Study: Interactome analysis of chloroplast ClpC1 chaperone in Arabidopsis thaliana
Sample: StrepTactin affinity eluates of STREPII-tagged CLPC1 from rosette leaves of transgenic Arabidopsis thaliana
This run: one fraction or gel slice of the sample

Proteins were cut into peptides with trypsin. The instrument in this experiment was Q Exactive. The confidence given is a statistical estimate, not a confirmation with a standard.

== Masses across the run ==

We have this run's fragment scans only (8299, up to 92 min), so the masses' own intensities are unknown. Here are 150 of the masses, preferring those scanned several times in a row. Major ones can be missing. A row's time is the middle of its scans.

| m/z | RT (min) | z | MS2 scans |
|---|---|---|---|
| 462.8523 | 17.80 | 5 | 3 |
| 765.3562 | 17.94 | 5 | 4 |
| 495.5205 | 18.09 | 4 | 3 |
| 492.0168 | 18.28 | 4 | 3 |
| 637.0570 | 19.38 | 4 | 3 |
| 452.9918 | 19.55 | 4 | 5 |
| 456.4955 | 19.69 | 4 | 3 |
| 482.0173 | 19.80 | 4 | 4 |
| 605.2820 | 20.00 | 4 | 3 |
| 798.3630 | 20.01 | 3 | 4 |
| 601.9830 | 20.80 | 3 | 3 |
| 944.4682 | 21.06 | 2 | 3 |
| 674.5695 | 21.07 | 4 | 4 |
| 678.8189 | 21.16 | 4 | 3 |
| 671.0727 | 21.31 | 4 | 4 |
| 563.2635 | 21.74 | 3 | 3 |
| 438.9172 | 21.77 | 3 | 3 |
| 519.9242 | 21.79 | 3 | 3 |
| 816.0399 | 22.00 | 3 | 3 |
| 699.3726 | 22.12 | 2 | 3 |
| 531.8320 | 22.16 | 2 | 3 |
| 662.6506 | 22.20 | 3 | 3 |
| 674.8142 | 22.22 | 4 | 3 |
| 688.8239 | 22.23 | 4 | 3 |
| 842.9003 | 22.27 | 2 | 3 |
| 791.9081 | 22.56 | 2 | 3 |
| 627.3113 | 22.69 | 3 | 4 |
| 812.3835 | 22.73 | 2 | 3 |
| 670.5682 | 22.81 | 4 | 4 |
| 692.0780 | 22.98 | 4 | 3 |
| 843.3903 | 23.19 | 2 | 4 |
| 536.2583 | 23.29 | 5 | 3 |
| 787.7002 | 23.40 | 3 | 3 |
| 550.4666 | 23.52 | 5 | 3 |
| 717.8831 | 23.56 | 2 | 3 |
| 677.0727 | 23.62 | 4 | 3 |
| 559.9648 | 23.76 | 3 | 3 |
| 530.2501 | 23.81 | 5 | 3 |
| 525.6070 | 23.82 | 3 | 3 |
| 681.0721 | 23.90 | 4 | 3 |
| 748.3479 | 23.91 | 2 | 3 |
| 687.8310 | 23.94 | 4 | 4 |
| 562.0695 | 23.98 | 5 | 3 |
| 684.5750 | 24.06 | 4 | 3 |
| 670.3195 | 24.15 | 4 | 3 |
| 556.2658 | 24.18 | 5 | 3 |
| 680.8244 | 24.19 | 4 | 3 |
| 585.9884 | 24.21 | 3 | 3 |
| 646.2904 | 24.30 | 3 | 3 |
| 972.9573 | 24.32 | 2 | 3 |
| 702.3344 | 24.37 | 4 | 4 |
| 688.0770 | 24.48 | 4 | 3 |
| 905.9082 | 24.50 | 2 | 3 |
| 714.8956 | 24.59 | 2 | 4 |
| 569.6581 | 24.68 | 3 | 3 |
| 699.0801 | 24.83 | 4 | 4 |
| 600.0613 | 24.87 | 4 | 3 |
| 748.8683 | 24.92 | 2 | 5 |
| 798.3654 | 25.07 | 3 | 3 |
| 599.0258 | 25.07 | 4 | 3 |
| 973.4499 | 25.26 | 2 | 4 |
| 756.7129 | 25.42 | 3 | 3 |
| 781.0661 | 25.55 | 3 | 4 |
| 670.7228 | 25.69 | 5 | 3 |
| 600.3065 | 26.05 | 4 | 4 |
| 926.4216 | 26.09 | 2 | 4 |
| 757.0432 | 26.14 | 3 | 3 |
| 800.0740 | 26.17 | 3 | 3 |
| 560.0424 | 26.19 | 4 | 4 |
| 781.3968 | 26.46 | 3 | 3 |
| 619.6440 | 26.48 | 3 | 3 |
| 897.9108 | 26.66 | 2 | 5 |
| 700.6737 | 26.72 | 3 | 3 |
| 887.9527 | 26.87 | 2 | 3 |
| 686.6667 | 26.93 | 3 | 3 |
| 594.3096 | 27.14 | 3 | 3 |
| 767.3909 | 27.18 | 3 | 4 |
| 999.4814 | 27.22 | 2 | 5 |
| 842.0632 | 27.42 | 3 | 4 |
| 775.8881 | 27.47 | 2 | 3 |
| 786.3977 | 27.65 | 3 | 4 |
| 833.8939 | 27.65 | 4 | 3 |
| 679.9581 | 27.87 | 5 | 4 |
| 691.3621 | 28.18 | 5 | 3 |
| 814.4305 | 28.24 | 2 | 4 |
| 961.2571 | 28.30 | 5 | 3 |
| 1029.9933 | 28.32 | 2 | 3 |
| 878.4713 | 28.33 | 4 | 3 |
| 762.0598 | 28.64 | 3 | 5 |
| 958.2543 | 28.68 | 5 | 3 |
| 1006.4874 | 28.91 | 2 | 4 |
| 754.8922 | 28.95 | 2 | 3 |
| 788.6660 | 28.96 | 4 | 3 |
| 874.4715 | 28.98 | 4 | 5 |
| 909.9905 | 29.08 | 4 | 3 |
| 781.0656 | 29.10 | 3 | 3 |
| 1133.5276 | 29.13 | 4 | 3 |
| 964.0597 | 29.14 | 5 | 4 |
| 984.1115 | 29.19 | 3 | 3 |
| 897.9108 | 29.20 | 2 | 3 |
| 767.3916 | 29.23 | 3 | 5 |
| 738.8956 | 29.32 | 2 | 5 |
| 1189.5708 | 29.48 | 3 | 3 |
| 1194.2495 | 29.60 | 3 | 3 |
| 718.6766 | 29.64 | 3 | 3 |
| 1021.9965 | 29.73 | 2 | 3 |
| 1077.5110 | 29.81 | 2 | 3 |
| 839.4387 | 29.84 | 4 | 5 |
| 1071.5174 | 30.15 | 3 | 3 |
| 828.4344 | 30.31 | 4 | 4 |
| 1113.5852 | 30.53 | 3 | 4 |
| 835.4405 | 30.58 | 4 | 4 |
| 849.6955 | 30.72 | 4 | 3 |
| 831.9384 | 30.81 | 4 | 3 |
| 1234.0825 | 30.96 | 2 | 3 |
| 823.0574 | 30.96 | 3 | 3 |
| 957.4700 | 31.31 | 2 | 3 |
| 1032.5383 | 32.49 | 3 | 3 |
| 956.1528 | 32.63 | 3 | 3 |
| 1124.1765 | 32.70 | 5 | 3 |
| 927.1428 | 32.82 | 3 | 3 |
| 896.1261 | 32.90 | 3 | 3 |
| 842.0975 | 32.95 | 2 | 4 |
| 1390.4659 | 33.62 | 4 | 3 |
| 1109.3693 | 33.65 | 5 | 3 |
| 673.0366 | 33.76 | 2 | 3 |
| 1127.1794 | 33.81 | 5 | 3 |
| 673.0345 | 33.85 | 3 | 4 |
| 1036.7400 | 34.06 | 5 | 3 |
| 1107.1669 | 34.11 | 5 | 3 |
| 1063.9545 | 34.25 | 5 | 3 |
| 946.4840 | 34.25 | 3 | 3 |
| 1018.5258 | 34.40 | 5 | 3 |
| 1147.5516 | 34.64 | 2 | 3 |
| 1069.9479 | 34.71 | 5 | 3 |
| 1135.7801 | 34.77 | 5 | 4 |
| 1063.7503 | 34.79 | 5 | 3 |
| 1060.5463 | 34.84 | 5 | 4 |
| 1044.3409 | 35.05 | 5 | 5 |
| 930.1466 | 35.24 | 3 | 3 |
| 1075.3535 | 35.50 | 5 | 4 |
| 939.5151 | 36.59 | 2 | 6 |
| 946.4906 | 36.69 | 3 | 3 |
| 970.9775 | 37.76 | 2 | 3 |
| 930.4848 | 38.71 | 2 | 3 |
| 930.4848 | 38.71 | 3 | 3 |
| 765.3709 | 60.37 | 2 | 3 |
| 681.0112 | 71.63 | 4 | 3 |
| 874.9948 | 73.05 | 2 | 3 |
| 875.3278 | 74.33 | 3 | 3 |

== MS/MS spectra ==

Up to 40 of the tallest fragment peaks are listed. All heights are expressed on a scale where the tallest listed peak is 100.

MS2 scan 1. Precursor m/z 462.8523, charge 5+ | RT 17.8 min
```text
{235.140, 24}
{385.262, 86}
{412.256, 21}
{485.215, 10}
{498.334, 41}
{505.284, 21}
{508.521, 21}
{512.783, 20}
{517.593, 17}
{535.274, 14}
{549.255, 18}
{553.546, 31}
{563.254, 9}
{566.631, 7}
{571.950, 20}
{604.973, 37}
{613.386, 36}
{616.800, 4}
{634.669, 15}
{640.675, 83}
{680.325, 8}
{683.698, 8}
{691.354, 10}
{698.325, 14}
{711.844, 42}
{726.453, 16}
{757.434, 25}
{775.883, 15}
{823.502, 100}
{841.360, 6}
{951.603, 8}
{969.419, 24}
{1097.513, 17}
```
Fragment matches:
* 385.262 = y(3) +PIR
* 498.334 = y(4) +L
* 726.453 = y(6) +LD
* 823.502 = y(7) +P
* 412.256 = y(7)++
* 951.603 = y(8) +K
* 757.434 = y(13)++
* 505.284 = y(13)+++
* 640.675 = y(17)+++
* 680.325 = b(12)++
* 566.631 = b(15)+++ +KPL
* 604.973 = b(16)+++ +D
* 235.140 = a(2)
* 563.254 = PHEAQ internal
* 691.354 = PHEAQK internal
Sequence: VYKGPDHPHEAQKPLDLPIR
Assignment confidence: 0.90
From: Large ribosomal subunit protein uL13c (RPL13, Q9SYL9)

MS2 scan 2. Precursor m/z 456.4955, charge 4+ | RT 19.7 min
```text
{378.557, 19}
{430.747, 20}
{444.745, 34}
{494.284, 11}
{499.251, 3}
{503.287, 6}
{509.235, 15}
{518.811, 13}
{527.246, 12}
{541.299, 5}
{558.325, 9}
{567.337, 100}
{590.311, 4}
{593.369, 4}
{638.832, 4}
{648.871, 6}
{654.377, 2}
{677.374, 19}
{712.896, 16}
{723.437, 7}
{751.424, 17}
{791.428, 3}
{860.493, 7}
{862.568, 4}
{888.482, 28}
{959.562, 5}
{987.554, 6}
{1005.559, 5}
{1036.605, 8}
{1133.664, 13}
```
Fragment matches:
* 593.369 = y(5)
* 862.568 = y(7) +IR
* 1036.605 = y(8) +C[+71.0371]
* 518.811 = y(8)++
* 1133.664 = y(9) +P
* 567.337 = y(9)++
* 378.557 = y(9)+++
* 648.871 = y(10)++ +Y
* 677.374 = y(11)++ +G
* 712.896 = y(12)++ +A
* 527.246 = b(6)
* 509.235 = b(6)-H2O
* 499.251 = a(6)
* 751.424 = PC[+71.0371]IRPI internal
Sequence: AETPAGYPC[+71.0371]IRPIHVK
Assignment confidence: 0.35
From: Germin-like protein subfamily 3 member 1 (GLP1, P94040), if the peptide is right

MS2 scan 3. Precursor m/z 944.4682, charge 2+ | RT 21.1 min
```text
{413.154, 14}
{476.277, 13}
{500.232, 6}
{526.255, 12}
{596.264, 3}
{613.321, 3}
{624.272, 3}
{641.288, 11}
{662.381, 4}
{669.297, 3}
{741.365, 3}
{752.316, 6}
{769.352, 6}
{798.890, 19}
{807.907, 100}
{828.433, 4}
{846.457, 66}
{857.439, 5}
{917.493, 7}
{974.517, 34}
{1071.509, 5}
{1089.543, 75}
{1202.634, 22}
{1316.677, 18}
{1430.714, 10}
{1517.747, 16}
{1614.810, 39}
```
Fragment matches:
* 476.277 = y(4)
* 662.381 = y(6) +SV
* 846.457 = y(8) +PS
* 917.493 = y(9) +A
* 974.517 = y(10) +G
* 1089.543 = y(11) +D
* 1202.634 = y(12) +I
* 1316.677 = y(13) +N
* 1430.714 = y(14) +N
* 1517.747 = y(15) +S
* 1614.810 = y(16) +P
* 807.907 = y(16)++
* 857.439 = y(17)++ +V
* 798.890 = y(16)-H2O++
* 669.297 = b(7)-NH3
* 613.321 = PSSVEL internal
* 641.288 = PSNNID internal
Sequence: SSVPSNNIDGAPSSVELSK
Assignment confidence: 0.99
From: Flocculation protein (DUF1296) (At3g07660, Q0WUY5)

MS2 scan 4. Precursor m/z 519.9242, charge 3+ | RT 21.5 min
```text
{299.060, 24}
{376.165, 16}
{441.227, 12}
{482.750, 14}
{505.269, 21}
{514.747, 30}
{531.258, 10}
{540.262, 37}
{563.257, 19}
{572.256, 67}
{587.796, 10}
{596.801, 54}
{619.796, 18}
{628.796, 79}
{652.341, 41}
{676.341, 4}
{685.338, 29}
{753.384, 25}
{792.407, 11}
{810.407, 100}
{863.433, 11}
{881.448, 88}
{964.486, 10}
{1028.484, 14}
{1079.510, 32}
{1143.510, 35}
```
Fragment matches:
* 505.269 = y(4)
* 652.341 = y(5) +F
* 753.384 = y(6) +T
* 810.407 = y(7) +G
* 881.448 = y(8) +A
* 441.227 = y(8)++
* 1028.484 = y(9) +M[+15.9949]
* 514.747 = y(9)++
* 1143.510 = y(10) +D
* 572.256 = y(10)++
* 628.796 = y(11)++ +L
* 685.338 = y(12)++ +I
* 792.407 = y(7)-H2O
* 863.433 = y(8)-H2O
* 964.486 = y(9)-CH4SO
* 1079.510 = y(10)-CH4SO
* 540.262 = y(10)-CH4SO++
* 563.257 = y(10)-H2O++
* 596.801 = y(11)-CH4SO++
* 619.796 = y(11)-H2O++
* 676.341 = y(12)-H2O++
Sequence: STILDM[+15.9949]AGTFSDKR
Assignment confidence: 0.99
From: hypothetical protein (At3g29240, A0A384KBC8)

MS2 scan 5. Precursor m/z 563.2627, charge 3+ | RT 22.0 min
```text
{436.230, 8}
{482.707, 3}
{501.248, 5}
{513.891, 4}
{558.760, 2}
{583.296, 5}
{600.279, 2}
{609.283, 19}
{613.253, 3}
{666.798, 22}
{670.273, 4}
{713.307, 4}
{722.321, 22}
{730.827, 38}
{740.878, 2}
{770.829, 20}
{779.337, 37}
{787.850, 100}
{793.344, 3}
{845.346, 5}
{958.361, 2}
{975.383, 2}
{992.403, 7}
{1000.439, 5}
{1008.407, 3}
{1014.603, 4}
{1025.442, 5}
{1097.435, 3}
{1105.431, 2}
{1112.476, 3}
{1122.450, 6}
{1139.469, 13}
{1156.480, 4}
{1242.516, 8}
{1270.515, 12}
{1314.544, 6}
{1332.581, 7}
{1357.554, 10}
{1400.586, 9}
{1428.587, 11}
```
Fragment matches:
* 583.296 = y(5)
* 501.248 = y(8)++ +RDF
* 558.760 = y(9)++ +D
* 609.283 = y(10)++ +T
* 1332.581 = y(11) +D
* 666.798 = y(11)++
* 730.827 = y(12)++ +Q
* 787.850 = y(13)++ +N
* 600.279 = y(10)-H2O++
* 722.321 = y(12)-NH3++
* 779.337 = y(13)-NH3++
* 670.273 = b(6)-NH3
Sequence: INQDTDRDFFMSAK
Assignment confidence: 0.99
From: ATP-dependent Clp protease proteolytic subunit 5, chloroplastic (CLPP5, Q9S834)

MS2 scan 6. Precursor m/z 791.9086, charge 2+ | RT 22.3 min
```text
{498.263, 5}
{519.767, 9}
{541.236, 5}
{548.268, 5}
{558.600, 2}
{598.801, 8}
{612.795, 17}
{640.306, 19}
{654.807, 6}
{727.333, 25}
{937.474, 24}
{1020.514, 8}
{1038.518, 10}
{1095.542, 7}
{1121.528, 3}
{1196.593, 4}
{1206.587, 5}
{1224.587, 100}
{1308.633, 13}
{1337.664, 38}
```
Fragment matches:
* 541.236 = b(5)
* 640.306 = b(6) +V
* 727.333 = b(7) +S
* 937.474 = b(9) +PI
* 1038.518 = b(10) +T
* 519.767 = b(10)++
* 1095.542 = b(11) +G
* 548.268 = b(11)++
* 1224.587 = b(12) +E
* 612.795 = b(12)++
* 1337.664 = b(13) +I
* 1020.514 = b(10)-H2O
* 1206.587 = b(12)-H2O
* 1196.593 = a(12)
Sequence: STSQHVSPITGEILN
Assignment confidence: 0.99
From: Small ribosomal subunit protein bS16cy (RPS16-1, O65686)

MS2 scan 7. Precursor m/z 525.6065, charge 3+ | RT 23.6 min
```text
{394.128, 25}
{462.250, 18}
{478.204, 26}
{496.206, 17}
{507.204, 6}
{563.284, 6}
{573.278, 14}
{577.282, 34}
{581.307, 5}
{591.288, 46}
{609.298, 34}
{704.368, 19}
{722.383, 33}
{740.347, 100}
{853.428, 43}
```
Fragment matches:
* 462.250 = y(4)
* 577.282 = y(5) +D
* 740.347 = y(6) +Y
* 853.428 = y(7) +I
* 609.298 = b(5)
* 722.383 = b(6) +I
* 478.204 = b(4)-H2O
* 591.288 = b(5)-H2O
* 704.368 = b(6)-H2O
* 581.307 = a(5)
* 507.204 = IYDD internal
Sequence: EQHTLIIYDDLSK
Assignment confidence: 0.99
From: ATP synthase subunit alpha, chloroplastic (atpA, P56757)

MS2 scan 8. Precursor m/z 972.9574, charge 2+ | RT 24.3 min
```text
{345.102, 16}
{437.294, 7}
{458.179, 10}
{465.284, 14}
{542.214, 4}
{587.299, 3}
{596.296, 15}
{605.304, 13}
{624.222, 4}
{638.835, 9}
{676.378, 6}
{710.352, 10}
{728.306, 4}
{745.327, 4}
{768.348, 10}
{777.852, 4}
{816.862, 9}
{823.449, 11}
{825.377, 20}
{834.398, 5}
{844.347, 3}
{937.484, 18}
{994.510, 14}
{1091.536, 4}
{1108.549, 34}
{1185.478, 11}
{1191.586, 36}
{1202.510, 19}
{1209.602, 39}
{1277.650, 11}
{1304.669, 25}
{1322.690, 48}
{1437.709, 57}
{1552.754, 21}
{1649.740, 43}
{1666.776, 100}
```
Fragment matches:
* 465.284 = b(4)
* 676.378 = b(6) +PN
* 823.449 = b(7) +F
* 937.484 = b(8) +N
* 994.510 = b(9) +G
* 1108.549 = b(10) +N
* 1209.602 = b(11) +T
* 605.304 = b(11)++
* 1322.690 = b(12) +L
* 1437.709 = b(13) +D
* 1666.776 = b(15) +ND
* 1091.536 = b(10)-NH3
* 1191.586 = b(11)-H2O
* 596.296 = b(11)-H2O++
* 1304.669 = b(12)-H2O
* 710.352 = b(13)-H2O++
* 1649.740 = b(15)-NH3
* 825.377 = b(15)-NH3++
* 345.102 = DND internal
Sequence: IITHPNFNGNTLDNDIM[+15.9949]
Assignment confidence: 0.99
From: Trypsin (P00761, Sus scrofa), a common contaminant

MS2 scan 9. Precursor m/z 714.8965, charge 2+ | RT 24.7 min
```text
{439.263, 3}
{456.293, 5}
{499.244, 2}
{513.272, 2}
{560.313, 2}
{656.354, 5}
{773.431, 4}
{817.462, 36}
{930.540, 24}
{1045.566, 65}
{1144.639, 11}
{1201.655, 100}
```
Fragment matches:
* 456.293 = y(4)
* 817.462 = y(7) +TPY
* 930.540 = y(8) +I
* 1045.566 = y(9) +D
* 1144.639 = y(10) +V
* 1201.655 = y(11) +G
* 439.263 = y(4)-NH3
* 656.354 = y(12)-H2O++
Sequence: VQGVDITPYPIAR
Assignment confidence: 0.99
From: MD-2-related lipid recognition domain-containing protein / ML domain-containing protein (At3g11780, F4J7G5)

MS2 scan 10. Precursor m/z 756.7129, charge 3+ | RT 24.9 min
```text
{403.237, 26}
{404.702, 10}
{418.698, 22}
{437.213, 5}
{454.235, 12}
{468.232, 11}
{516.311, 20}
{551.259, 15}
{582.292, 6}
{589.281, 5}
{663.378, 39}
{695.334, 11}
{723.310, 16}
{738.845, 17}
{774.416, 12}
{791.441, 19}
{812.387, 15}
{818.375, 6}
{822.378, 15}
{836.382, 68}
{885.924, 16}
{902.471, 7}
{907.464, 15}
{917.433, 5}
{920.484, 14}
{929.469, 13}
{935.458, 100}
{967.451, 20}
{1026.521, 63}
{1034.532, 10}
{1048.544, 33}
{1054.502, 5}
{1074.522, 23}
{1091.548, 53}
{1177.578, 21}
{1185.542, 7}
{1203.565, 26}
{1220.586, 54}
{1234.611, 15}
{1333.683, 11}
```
Fragment matches:
* 1048.544 = y(9)
* 1177.578 = y(10) +E
* 1333.683 = y(11) +R
* 935.458 = b(7)
* 468.232 = b(7)++
* 1091.548 = b(8) +R
* 1220.586 = b(9) +E
* 738.845 = y(12)-NH3++
* 917.433 = b(7)-H2O
* 1074.522 = b(8)-NH3
* 1203.565 = b(9)-NH3
Sequence: LHHLHHC[+57.0215]RENQC[+57.0215]TSVLVK
Assignment confidence: 0.60
From: hypothetical protein (AT9943_LOCUS14510, A0A7G2EU65), if the peptide is right

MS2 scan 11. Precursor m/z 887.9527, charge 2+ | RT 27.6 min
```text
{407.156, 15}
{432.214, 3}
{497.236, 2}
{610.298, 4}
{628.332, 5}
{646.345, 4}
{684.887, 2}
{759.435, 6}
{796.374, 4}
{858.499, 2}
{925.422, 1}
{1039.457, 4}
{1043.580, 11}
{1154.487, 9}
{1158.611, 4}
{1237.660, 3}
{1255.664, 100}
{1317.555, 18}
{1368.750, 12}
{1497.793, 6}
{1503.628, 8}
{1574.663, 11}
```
Fragment matches:
* 432.214 = y(4)
* 646.345 = y(6) +TI
* 759.435 = y(7) +I
* 858.499 = y(8) +V
* 1043.580 = y(10) +GQ
* 1158.611 = y(11) +D
* 1255.664 = y(12) +P
* 628.332 = y(12)++
* 1368.750 = y(13) +L
* 684.887 = y(13)++
* 1497.793 = y(14) +E
* 407.156 = b(3) +NYE
* 1237.660 = y(12)-H2O
* 497.236 = PDGQV internal
Sequence: NYELPDGQVITIGAER
Assignment confidence: 0.99
From: Actin-7 (ACT7, P53492) (or a close relative)
Likely also present: VVAWYDNEWGYSQR (2+, m/z 886.91): y(5) 610.298, y(6) 796.374, y(7) 925.422, y(8) 1039.457, y(9) 1154.487, y(10) 1317.555, y(11) 1503.628, y(12) 1574.663

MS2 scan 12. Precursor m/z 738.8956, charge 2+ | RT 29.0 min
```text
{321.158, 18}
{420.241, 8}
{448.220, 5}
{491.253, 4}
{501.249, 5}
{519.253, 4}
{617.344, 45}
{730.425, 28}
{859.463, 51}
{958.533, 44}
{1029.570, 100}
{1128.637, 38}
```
Fragment matches:
* 617.344 = y(5)
* 730.425 = y(6) +I
* 859.463 = y(7) +E
* 958.533 = y(8) +V
* 1029.570 = y(9) +A
* 1128.637 = y(10) +V
* 448.220 = b(5)
* 519.253 = b(6) +A
* 501.249 = b(6)-H2O
Sequence: GSGFVAVEIPFTPR
Assignment confidence: 0.90
From: Chaperone protein ClpC1, chloroplastic (CLPC1, Q9FI56) (or a close relative)

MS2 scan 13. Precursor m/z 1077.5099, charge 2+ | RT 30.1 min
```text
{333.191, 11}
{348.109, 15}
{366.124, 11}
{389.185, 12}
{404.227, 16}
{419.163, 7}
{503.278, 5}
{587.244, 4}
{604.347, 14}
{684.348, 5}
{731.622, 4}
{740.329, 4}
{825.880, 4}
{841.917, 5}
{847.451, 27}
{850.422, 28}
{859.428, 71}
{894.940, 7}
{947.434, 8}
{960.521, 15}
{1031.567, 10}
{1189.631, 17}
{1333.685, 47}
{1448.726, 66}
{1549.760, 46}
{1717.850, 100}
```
Fragment matches:
* 333.191 = y(2) +WK
* 404.227 = y(3) +A
* 604.347 = y(5) +TV
* 847.451 = y(7) +GW
* 960.521 = y(8) +L
* 1031.567 = y(9) +A
* 1189.631 = y(11) +GT
* 1333.685 = y(13) +GS
* 1448.726 = y(14) +D
* 1549.760 = y(15) +T
* 1717.850 = y(17) +PA
* 859.428 = y(17)++
* 894.940 = y(18)++ +A
* 366.124 = b(3) +YDS
* 850.422 = y(17)-H2O++
* 587.244 = b(6)-H2O
Sequence: YDSAPATDGSGTALGWTVAWK
Assignment confidence: 0.99
From: Streptavidin (P22629, Streptomyces avidinii), a common contaminant

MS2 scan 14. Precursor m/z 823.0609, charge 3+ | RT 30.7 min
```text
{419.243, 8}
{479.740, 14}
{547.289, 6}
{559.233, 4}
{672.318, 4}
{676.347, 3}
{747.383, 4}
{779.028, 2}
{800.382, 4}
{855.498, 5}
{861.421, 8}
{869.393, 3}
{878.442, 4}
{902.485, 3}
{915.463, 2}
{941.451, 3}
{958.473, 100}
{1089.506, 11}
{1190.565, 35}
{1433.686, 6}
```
Fragment matches:
* 419.243 = y(3) +PFR
* 547.289 = y(4) +Q
* 676.347 = y(5) +E
* 747.383 = y(6) +A
* 861.421 = y(7) +N
* 958.473 = y(8) +P
* 479.740 = y(8)++
* 1089.506 = y(9) +M
* 1190.565 = y(10) +T
* 1433.686 = y(13) +SGV
* 559.233 = b(6)
* 672.318 = b(7) +L
* 800.382 = b(8) +Q
* 941.451 = y(8)-NH3
* 869.393 = b(9)-H2O
Sequence: SAAEEALQSFSGVTMPNAEQPFR
Assignment confidence: 0.99
From: Polyadenylate-binding protein RBP47A (RBP47A, F4I3B3)

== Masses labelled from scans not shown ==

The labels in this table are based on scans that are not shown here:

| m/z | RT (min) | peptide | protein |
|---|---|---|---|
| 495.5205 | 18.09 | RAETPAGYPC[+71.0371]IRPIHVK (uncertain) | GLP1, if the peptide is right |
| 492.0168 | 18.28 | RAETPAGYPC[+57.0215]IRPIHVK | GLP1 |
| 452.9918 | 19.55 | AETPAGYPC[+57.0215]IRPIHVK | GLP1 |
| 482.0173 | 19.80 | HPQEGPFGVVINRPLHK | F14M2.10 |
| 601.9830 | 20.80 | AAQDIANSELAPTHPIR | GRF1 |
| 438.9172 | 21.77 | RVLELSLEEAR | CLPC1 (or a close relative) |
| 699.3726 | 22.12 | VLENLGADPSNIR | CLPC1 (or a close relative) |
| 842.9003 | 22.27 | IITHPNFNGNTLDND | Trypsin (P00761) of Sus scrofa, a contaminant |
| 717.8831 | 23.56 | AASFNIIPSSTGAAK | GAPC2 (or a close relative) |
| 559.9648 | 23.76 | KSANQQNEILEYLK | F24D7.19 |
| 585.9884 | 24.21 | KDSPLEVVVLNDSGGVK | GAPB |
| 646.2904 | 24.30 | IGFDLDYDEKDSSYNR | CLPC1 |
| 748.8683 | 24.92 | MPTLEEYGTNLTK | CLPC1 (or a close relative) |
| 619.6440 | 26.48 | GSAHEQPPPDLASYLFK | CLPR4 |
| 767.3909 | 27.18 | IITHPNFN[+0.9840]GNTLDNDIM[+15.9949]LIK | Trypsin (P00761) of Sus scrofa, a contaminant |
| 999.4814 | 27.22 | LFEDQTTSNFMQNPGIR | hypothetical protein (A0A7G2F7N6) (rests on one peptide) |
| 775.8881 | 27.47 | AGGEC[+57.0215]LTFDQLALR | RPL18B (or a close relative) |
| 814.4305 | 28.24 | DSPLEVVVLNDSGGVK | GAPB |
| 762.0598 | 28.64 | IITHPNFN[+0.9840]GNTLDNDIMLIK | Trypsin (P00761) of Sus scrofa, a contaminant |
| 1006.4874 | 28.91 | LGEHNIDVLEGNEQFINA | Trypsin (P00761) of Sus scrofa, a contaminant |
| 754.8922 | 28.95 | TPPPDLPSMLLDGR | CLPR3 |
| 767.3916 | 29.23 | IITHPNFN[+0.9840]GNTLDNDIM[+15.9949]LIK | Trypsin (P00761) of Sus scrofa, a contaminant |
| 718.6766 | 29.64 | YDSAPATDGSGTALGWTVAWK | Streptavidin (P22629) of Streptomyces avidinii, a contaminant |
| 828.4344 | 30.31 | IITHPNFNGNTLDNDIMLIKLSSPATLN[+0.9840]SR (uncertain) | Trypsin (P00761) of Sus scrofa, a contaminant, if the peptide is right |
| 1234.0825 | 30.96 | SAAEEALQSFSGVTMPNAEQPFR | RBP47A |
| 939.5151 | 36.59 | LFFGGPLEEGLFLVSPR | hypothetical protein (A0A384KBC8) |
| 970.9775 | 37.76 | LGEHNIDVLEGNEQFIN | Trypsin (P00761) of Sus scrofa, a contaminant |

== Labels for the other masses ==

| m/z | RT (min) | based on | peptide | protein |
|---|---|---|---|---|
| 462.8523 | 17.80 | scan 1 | VYKGPDHPHEAQKPLDLPIR | RPL13 |
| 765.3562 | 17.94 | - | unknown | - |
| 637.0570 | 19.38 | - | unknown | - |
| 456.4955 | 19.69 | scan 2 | AETPAGYPC[+71.0371]IRPIHVK (only a guess) | GLP1, if the peptide is right |
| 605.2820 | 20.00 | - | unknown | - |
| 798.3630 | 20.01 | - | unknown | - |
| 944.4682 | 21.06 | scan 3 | SSVPSNNIDGAPSSVELSK | Flocculation protein (DUF1296) (Q0WUY5) |
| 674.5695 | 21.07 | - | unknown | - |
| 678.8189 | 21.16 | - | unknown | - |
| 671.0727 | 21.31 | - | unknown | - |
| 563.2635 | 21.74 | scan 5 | INQDTDRDFFMSAK | CLPP5 |
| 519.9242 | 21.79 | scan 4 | STILDM[+15.9949]AGTFSDKR | hypothetical protein (A0A384KBC8) |
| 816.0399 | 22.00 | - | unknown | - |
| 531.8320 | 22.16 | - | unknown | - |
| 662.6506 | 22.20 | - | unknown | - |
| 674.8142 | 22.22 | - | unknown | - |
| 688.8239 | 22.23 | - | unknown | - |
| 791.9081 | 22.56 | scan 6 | STSQHVSPITGEILN | RPS16-1 |
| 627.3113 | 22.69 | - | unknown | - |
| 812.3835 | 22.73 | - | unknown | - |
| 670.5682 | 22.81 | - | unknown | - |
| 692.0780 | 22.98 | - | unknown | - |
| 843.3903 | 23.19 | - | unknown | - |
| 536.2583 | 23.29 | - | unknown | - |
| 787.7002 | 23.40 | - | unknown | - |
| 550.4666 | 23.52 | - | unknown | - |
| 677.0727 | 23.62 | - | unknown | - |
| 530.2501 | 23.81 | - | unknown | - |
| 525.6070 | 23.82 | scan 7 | EQHTLIIYDDLSK | atpA |
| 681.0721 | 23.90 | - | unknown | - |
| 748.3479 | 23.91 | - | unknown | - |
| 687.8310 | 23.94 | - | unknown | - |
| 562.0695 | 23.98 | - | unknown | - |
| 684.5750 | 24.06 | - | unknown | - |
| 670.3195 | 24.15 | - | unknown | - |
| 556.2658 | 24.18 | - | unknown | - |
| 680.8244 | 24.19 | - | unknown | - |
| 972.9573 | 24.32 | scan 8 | IITHPNFNGNTLDNDIM[+15.9949] | Trypsin (P00761) of Sus scrofa, a contaminant |
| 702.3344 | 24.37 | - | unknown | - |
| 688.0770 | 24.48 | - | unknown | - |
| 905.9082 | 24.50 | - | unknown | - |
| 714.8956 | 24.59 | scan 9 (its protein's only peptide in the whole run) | VQGVDITPYPIAR | MD-2-related lipid recognition domain-containing protein / ML domain-containing protein (F4J7G5) (rests on one peptide) |
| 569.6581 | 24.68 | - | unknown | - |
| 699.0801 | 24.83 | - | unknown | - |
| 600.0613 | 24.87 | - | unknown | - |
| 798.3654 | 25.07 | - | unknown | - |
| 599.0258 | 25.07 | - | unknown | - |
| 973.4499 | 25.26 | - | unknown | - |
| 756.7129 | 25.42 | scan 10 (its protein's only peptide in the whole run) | LHHLHHC[+57.0215]RENQC[+57.0215]TSVLVK (uncertain) | hypothetical protein (A0A7G2EU65), if the peptide is right (rests on one peptide) |
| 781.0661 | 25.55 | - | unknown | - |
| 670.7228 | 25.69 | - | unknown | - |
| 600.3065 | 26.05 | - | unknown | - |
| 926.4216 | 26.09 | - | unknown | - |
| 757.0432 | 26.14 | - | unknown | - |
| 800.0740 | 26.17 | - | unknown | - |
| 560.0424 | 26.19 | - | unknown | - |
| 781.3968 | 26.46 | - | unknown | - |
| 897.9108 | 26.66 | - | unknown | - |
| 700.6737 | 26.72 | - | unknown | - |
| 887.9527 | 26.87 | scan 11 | NYELPDGQVITIGAER | ACT7 (or a close relative) |
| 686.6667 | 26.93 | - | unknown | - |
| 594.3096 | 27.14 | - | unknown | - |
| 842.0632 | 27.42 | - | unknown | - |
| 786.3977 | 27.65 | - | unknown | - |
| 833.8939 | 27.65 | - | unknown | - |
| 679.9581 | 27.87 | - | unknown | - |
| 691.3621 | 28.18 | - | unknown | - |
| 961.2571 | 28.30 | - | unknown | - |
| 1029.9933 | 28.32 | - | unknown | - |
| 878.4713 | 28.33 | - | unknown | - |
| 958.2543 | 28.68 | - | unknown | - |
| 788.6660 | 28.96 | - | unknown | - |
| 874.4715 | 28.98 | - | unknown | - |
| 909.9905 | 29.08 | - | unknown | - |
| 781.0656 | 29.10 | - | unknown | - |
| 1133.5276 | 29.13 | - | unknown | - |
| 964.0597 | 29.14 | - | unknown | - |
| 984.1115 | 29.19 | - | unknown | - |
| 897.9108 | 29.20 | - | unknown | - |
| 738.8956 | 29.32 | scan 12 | GSGFVAVEIPFTPR | CLPC1 (or a close relative) |
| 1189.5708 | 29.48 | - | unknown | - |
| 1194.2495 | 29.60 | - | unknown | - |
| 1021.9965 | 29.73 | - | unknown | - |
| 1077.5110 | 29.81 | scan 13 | YDSAPATDGSGTALGWTVAWK | Streptavidin (P22629) of Streptomyces avidinii, a contaminant |
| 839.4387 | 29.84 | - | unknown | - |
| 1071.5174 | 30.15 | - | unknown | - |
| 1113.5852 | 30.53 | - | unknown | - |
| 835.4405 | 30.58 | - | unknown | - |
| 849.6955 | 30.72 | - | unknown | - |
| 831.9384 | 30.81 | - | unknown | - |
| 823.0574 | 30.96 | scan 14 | SAAEEALQSFSGVTMPNAEQPFR | RBP47A |
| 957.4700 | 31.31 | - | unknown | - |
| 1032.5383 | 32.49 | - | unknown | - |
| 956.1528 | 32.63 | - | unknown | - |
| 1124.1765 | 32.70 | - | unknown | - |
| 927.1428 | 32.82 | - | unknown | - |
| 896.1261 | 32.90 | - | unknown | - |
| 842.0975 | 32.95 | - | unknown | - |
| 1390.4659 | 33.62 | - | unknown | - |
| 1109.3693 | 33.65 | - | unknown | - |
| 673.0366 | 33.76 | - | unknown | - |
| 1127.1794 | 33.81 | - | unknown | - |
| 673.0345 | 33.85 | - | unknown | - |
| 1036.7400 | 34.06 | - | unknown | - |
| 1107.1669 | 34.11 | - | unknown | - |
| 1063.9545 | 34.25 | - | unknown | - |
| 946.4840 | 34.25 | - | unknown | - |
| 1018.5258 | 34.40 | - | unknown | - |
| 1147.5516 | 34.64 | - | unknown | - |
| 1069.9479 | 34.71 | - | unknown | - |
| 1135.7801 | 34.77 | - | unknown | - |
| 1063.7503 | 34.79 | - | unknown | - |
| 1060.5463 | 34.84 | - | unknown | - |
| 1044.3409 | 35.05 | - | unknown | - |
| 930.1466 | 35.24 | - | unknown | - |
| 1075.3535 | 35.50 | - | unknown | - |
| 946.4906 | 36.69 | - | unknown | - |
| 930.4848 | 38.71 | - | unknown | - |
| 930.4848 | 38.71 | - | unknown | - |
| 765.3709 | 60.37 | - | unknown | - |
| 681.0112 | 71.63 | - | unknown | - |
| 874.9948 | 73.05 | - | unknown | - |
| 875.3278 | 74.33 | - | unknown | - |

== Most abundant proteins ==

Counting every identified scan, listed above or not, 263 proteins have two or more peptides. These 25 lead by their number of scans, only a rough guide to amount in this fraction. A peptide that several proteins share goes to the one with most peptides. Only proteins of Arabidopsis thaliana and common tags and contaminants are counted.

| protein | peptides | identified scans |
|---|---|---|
| Chaperone protein ClpC1, chloroplastic (CLPC1, Q9FI56) | 48 | 139 |
| Trypsin (P00761, Sus scrofa), a common contaminant | 23 | 115 |
| Ribulose bisphosphate carboxylase/oxygenase activase, chloroplastic (RCA, P10896) | 21 | 41 |
| Polyadenylate-binding protein RBP47A (RBP47A, F4I3B3) | 12 | 34 |
| hypothetical protein (At3g29240, A0A384KBC8) | 10 | 32 |
| Glyceraldehyde-3-phosphate dehydrogenase GAPC2, cytosolic (GAPC2, Q9FX54) | 14 | 27 |
| ATP synthase subunit alpha, chloroplastic (atpA, P56757) | 18 | 26 |
| Single-stranded DNA-binding protein WHY2, mitochondrial (WHY2, Q8VYF7) | 9 | 26 |
| Elongation factor Tu, chloroplastic (TUFA, P17745) | 16 | 25 |
| Flocculation protein (DUF1296) (At3g07660, Q0WUY5) | 16 | 25 |
| At1g63610 (F24D7.19, Q9CAC8) | 12 | 22 |
| hypothetical protein (At1g75460, A0A178W5M9) | 11 | 20 |
| Germin-like protein subfamily 3 member 1 (GLP1, P94040) | 3 | 19 |
| Beta carbonic anhydrase 1, chloroplastic (BCA1, P27140) | 8 | 18 |
| Elongation factor 1-alpha 1 (A1, P0DH99) | 12 | 17 |
| Glyceraldehyde-3-phosphate dehydrogenase GAPB, chloroplastic (GAPB, P25857) | 10 | 17 |
| Thiamine thiazole synthase, chloroplastic (THI1, Q38814) | 9 | 16 |
| ATP-dependent Clp protease proteolytic subunit 4, chloroplastic (CLPP4, Q94B60) | 8 | 16 |
| ATP-dependent Clp protease proteolytic subunit 5, chloroplastic (CLPP5, Q9S834) | 7 | 15 |
| Glyceraldehyde-3-phosphate dehydrogenase GAPA1, chloroplastic (GAPA1, P25856) | 10 | 14 |
| 14-3-3-like protein GF14 chi (GRF1, P42643) | 10 | 14 |
| F14M2.10 protein (F14M2.10, Q9LQ30) | 7 | 14 |
| Alanine-tRNA ligase, putative (DUF760) (At1g48450, Q9LP80) | 11 | 12 |
| ATP-dependent Clp protease proteolytic subunit 2, mitochondrial (CLPP2, Q9FN42) | 8 | 12 |
| ATP-dependent Clp protease proteolytic subunit-related protein 3, chloroplastic (CLPR3, Q8L770) | 7 | 12 |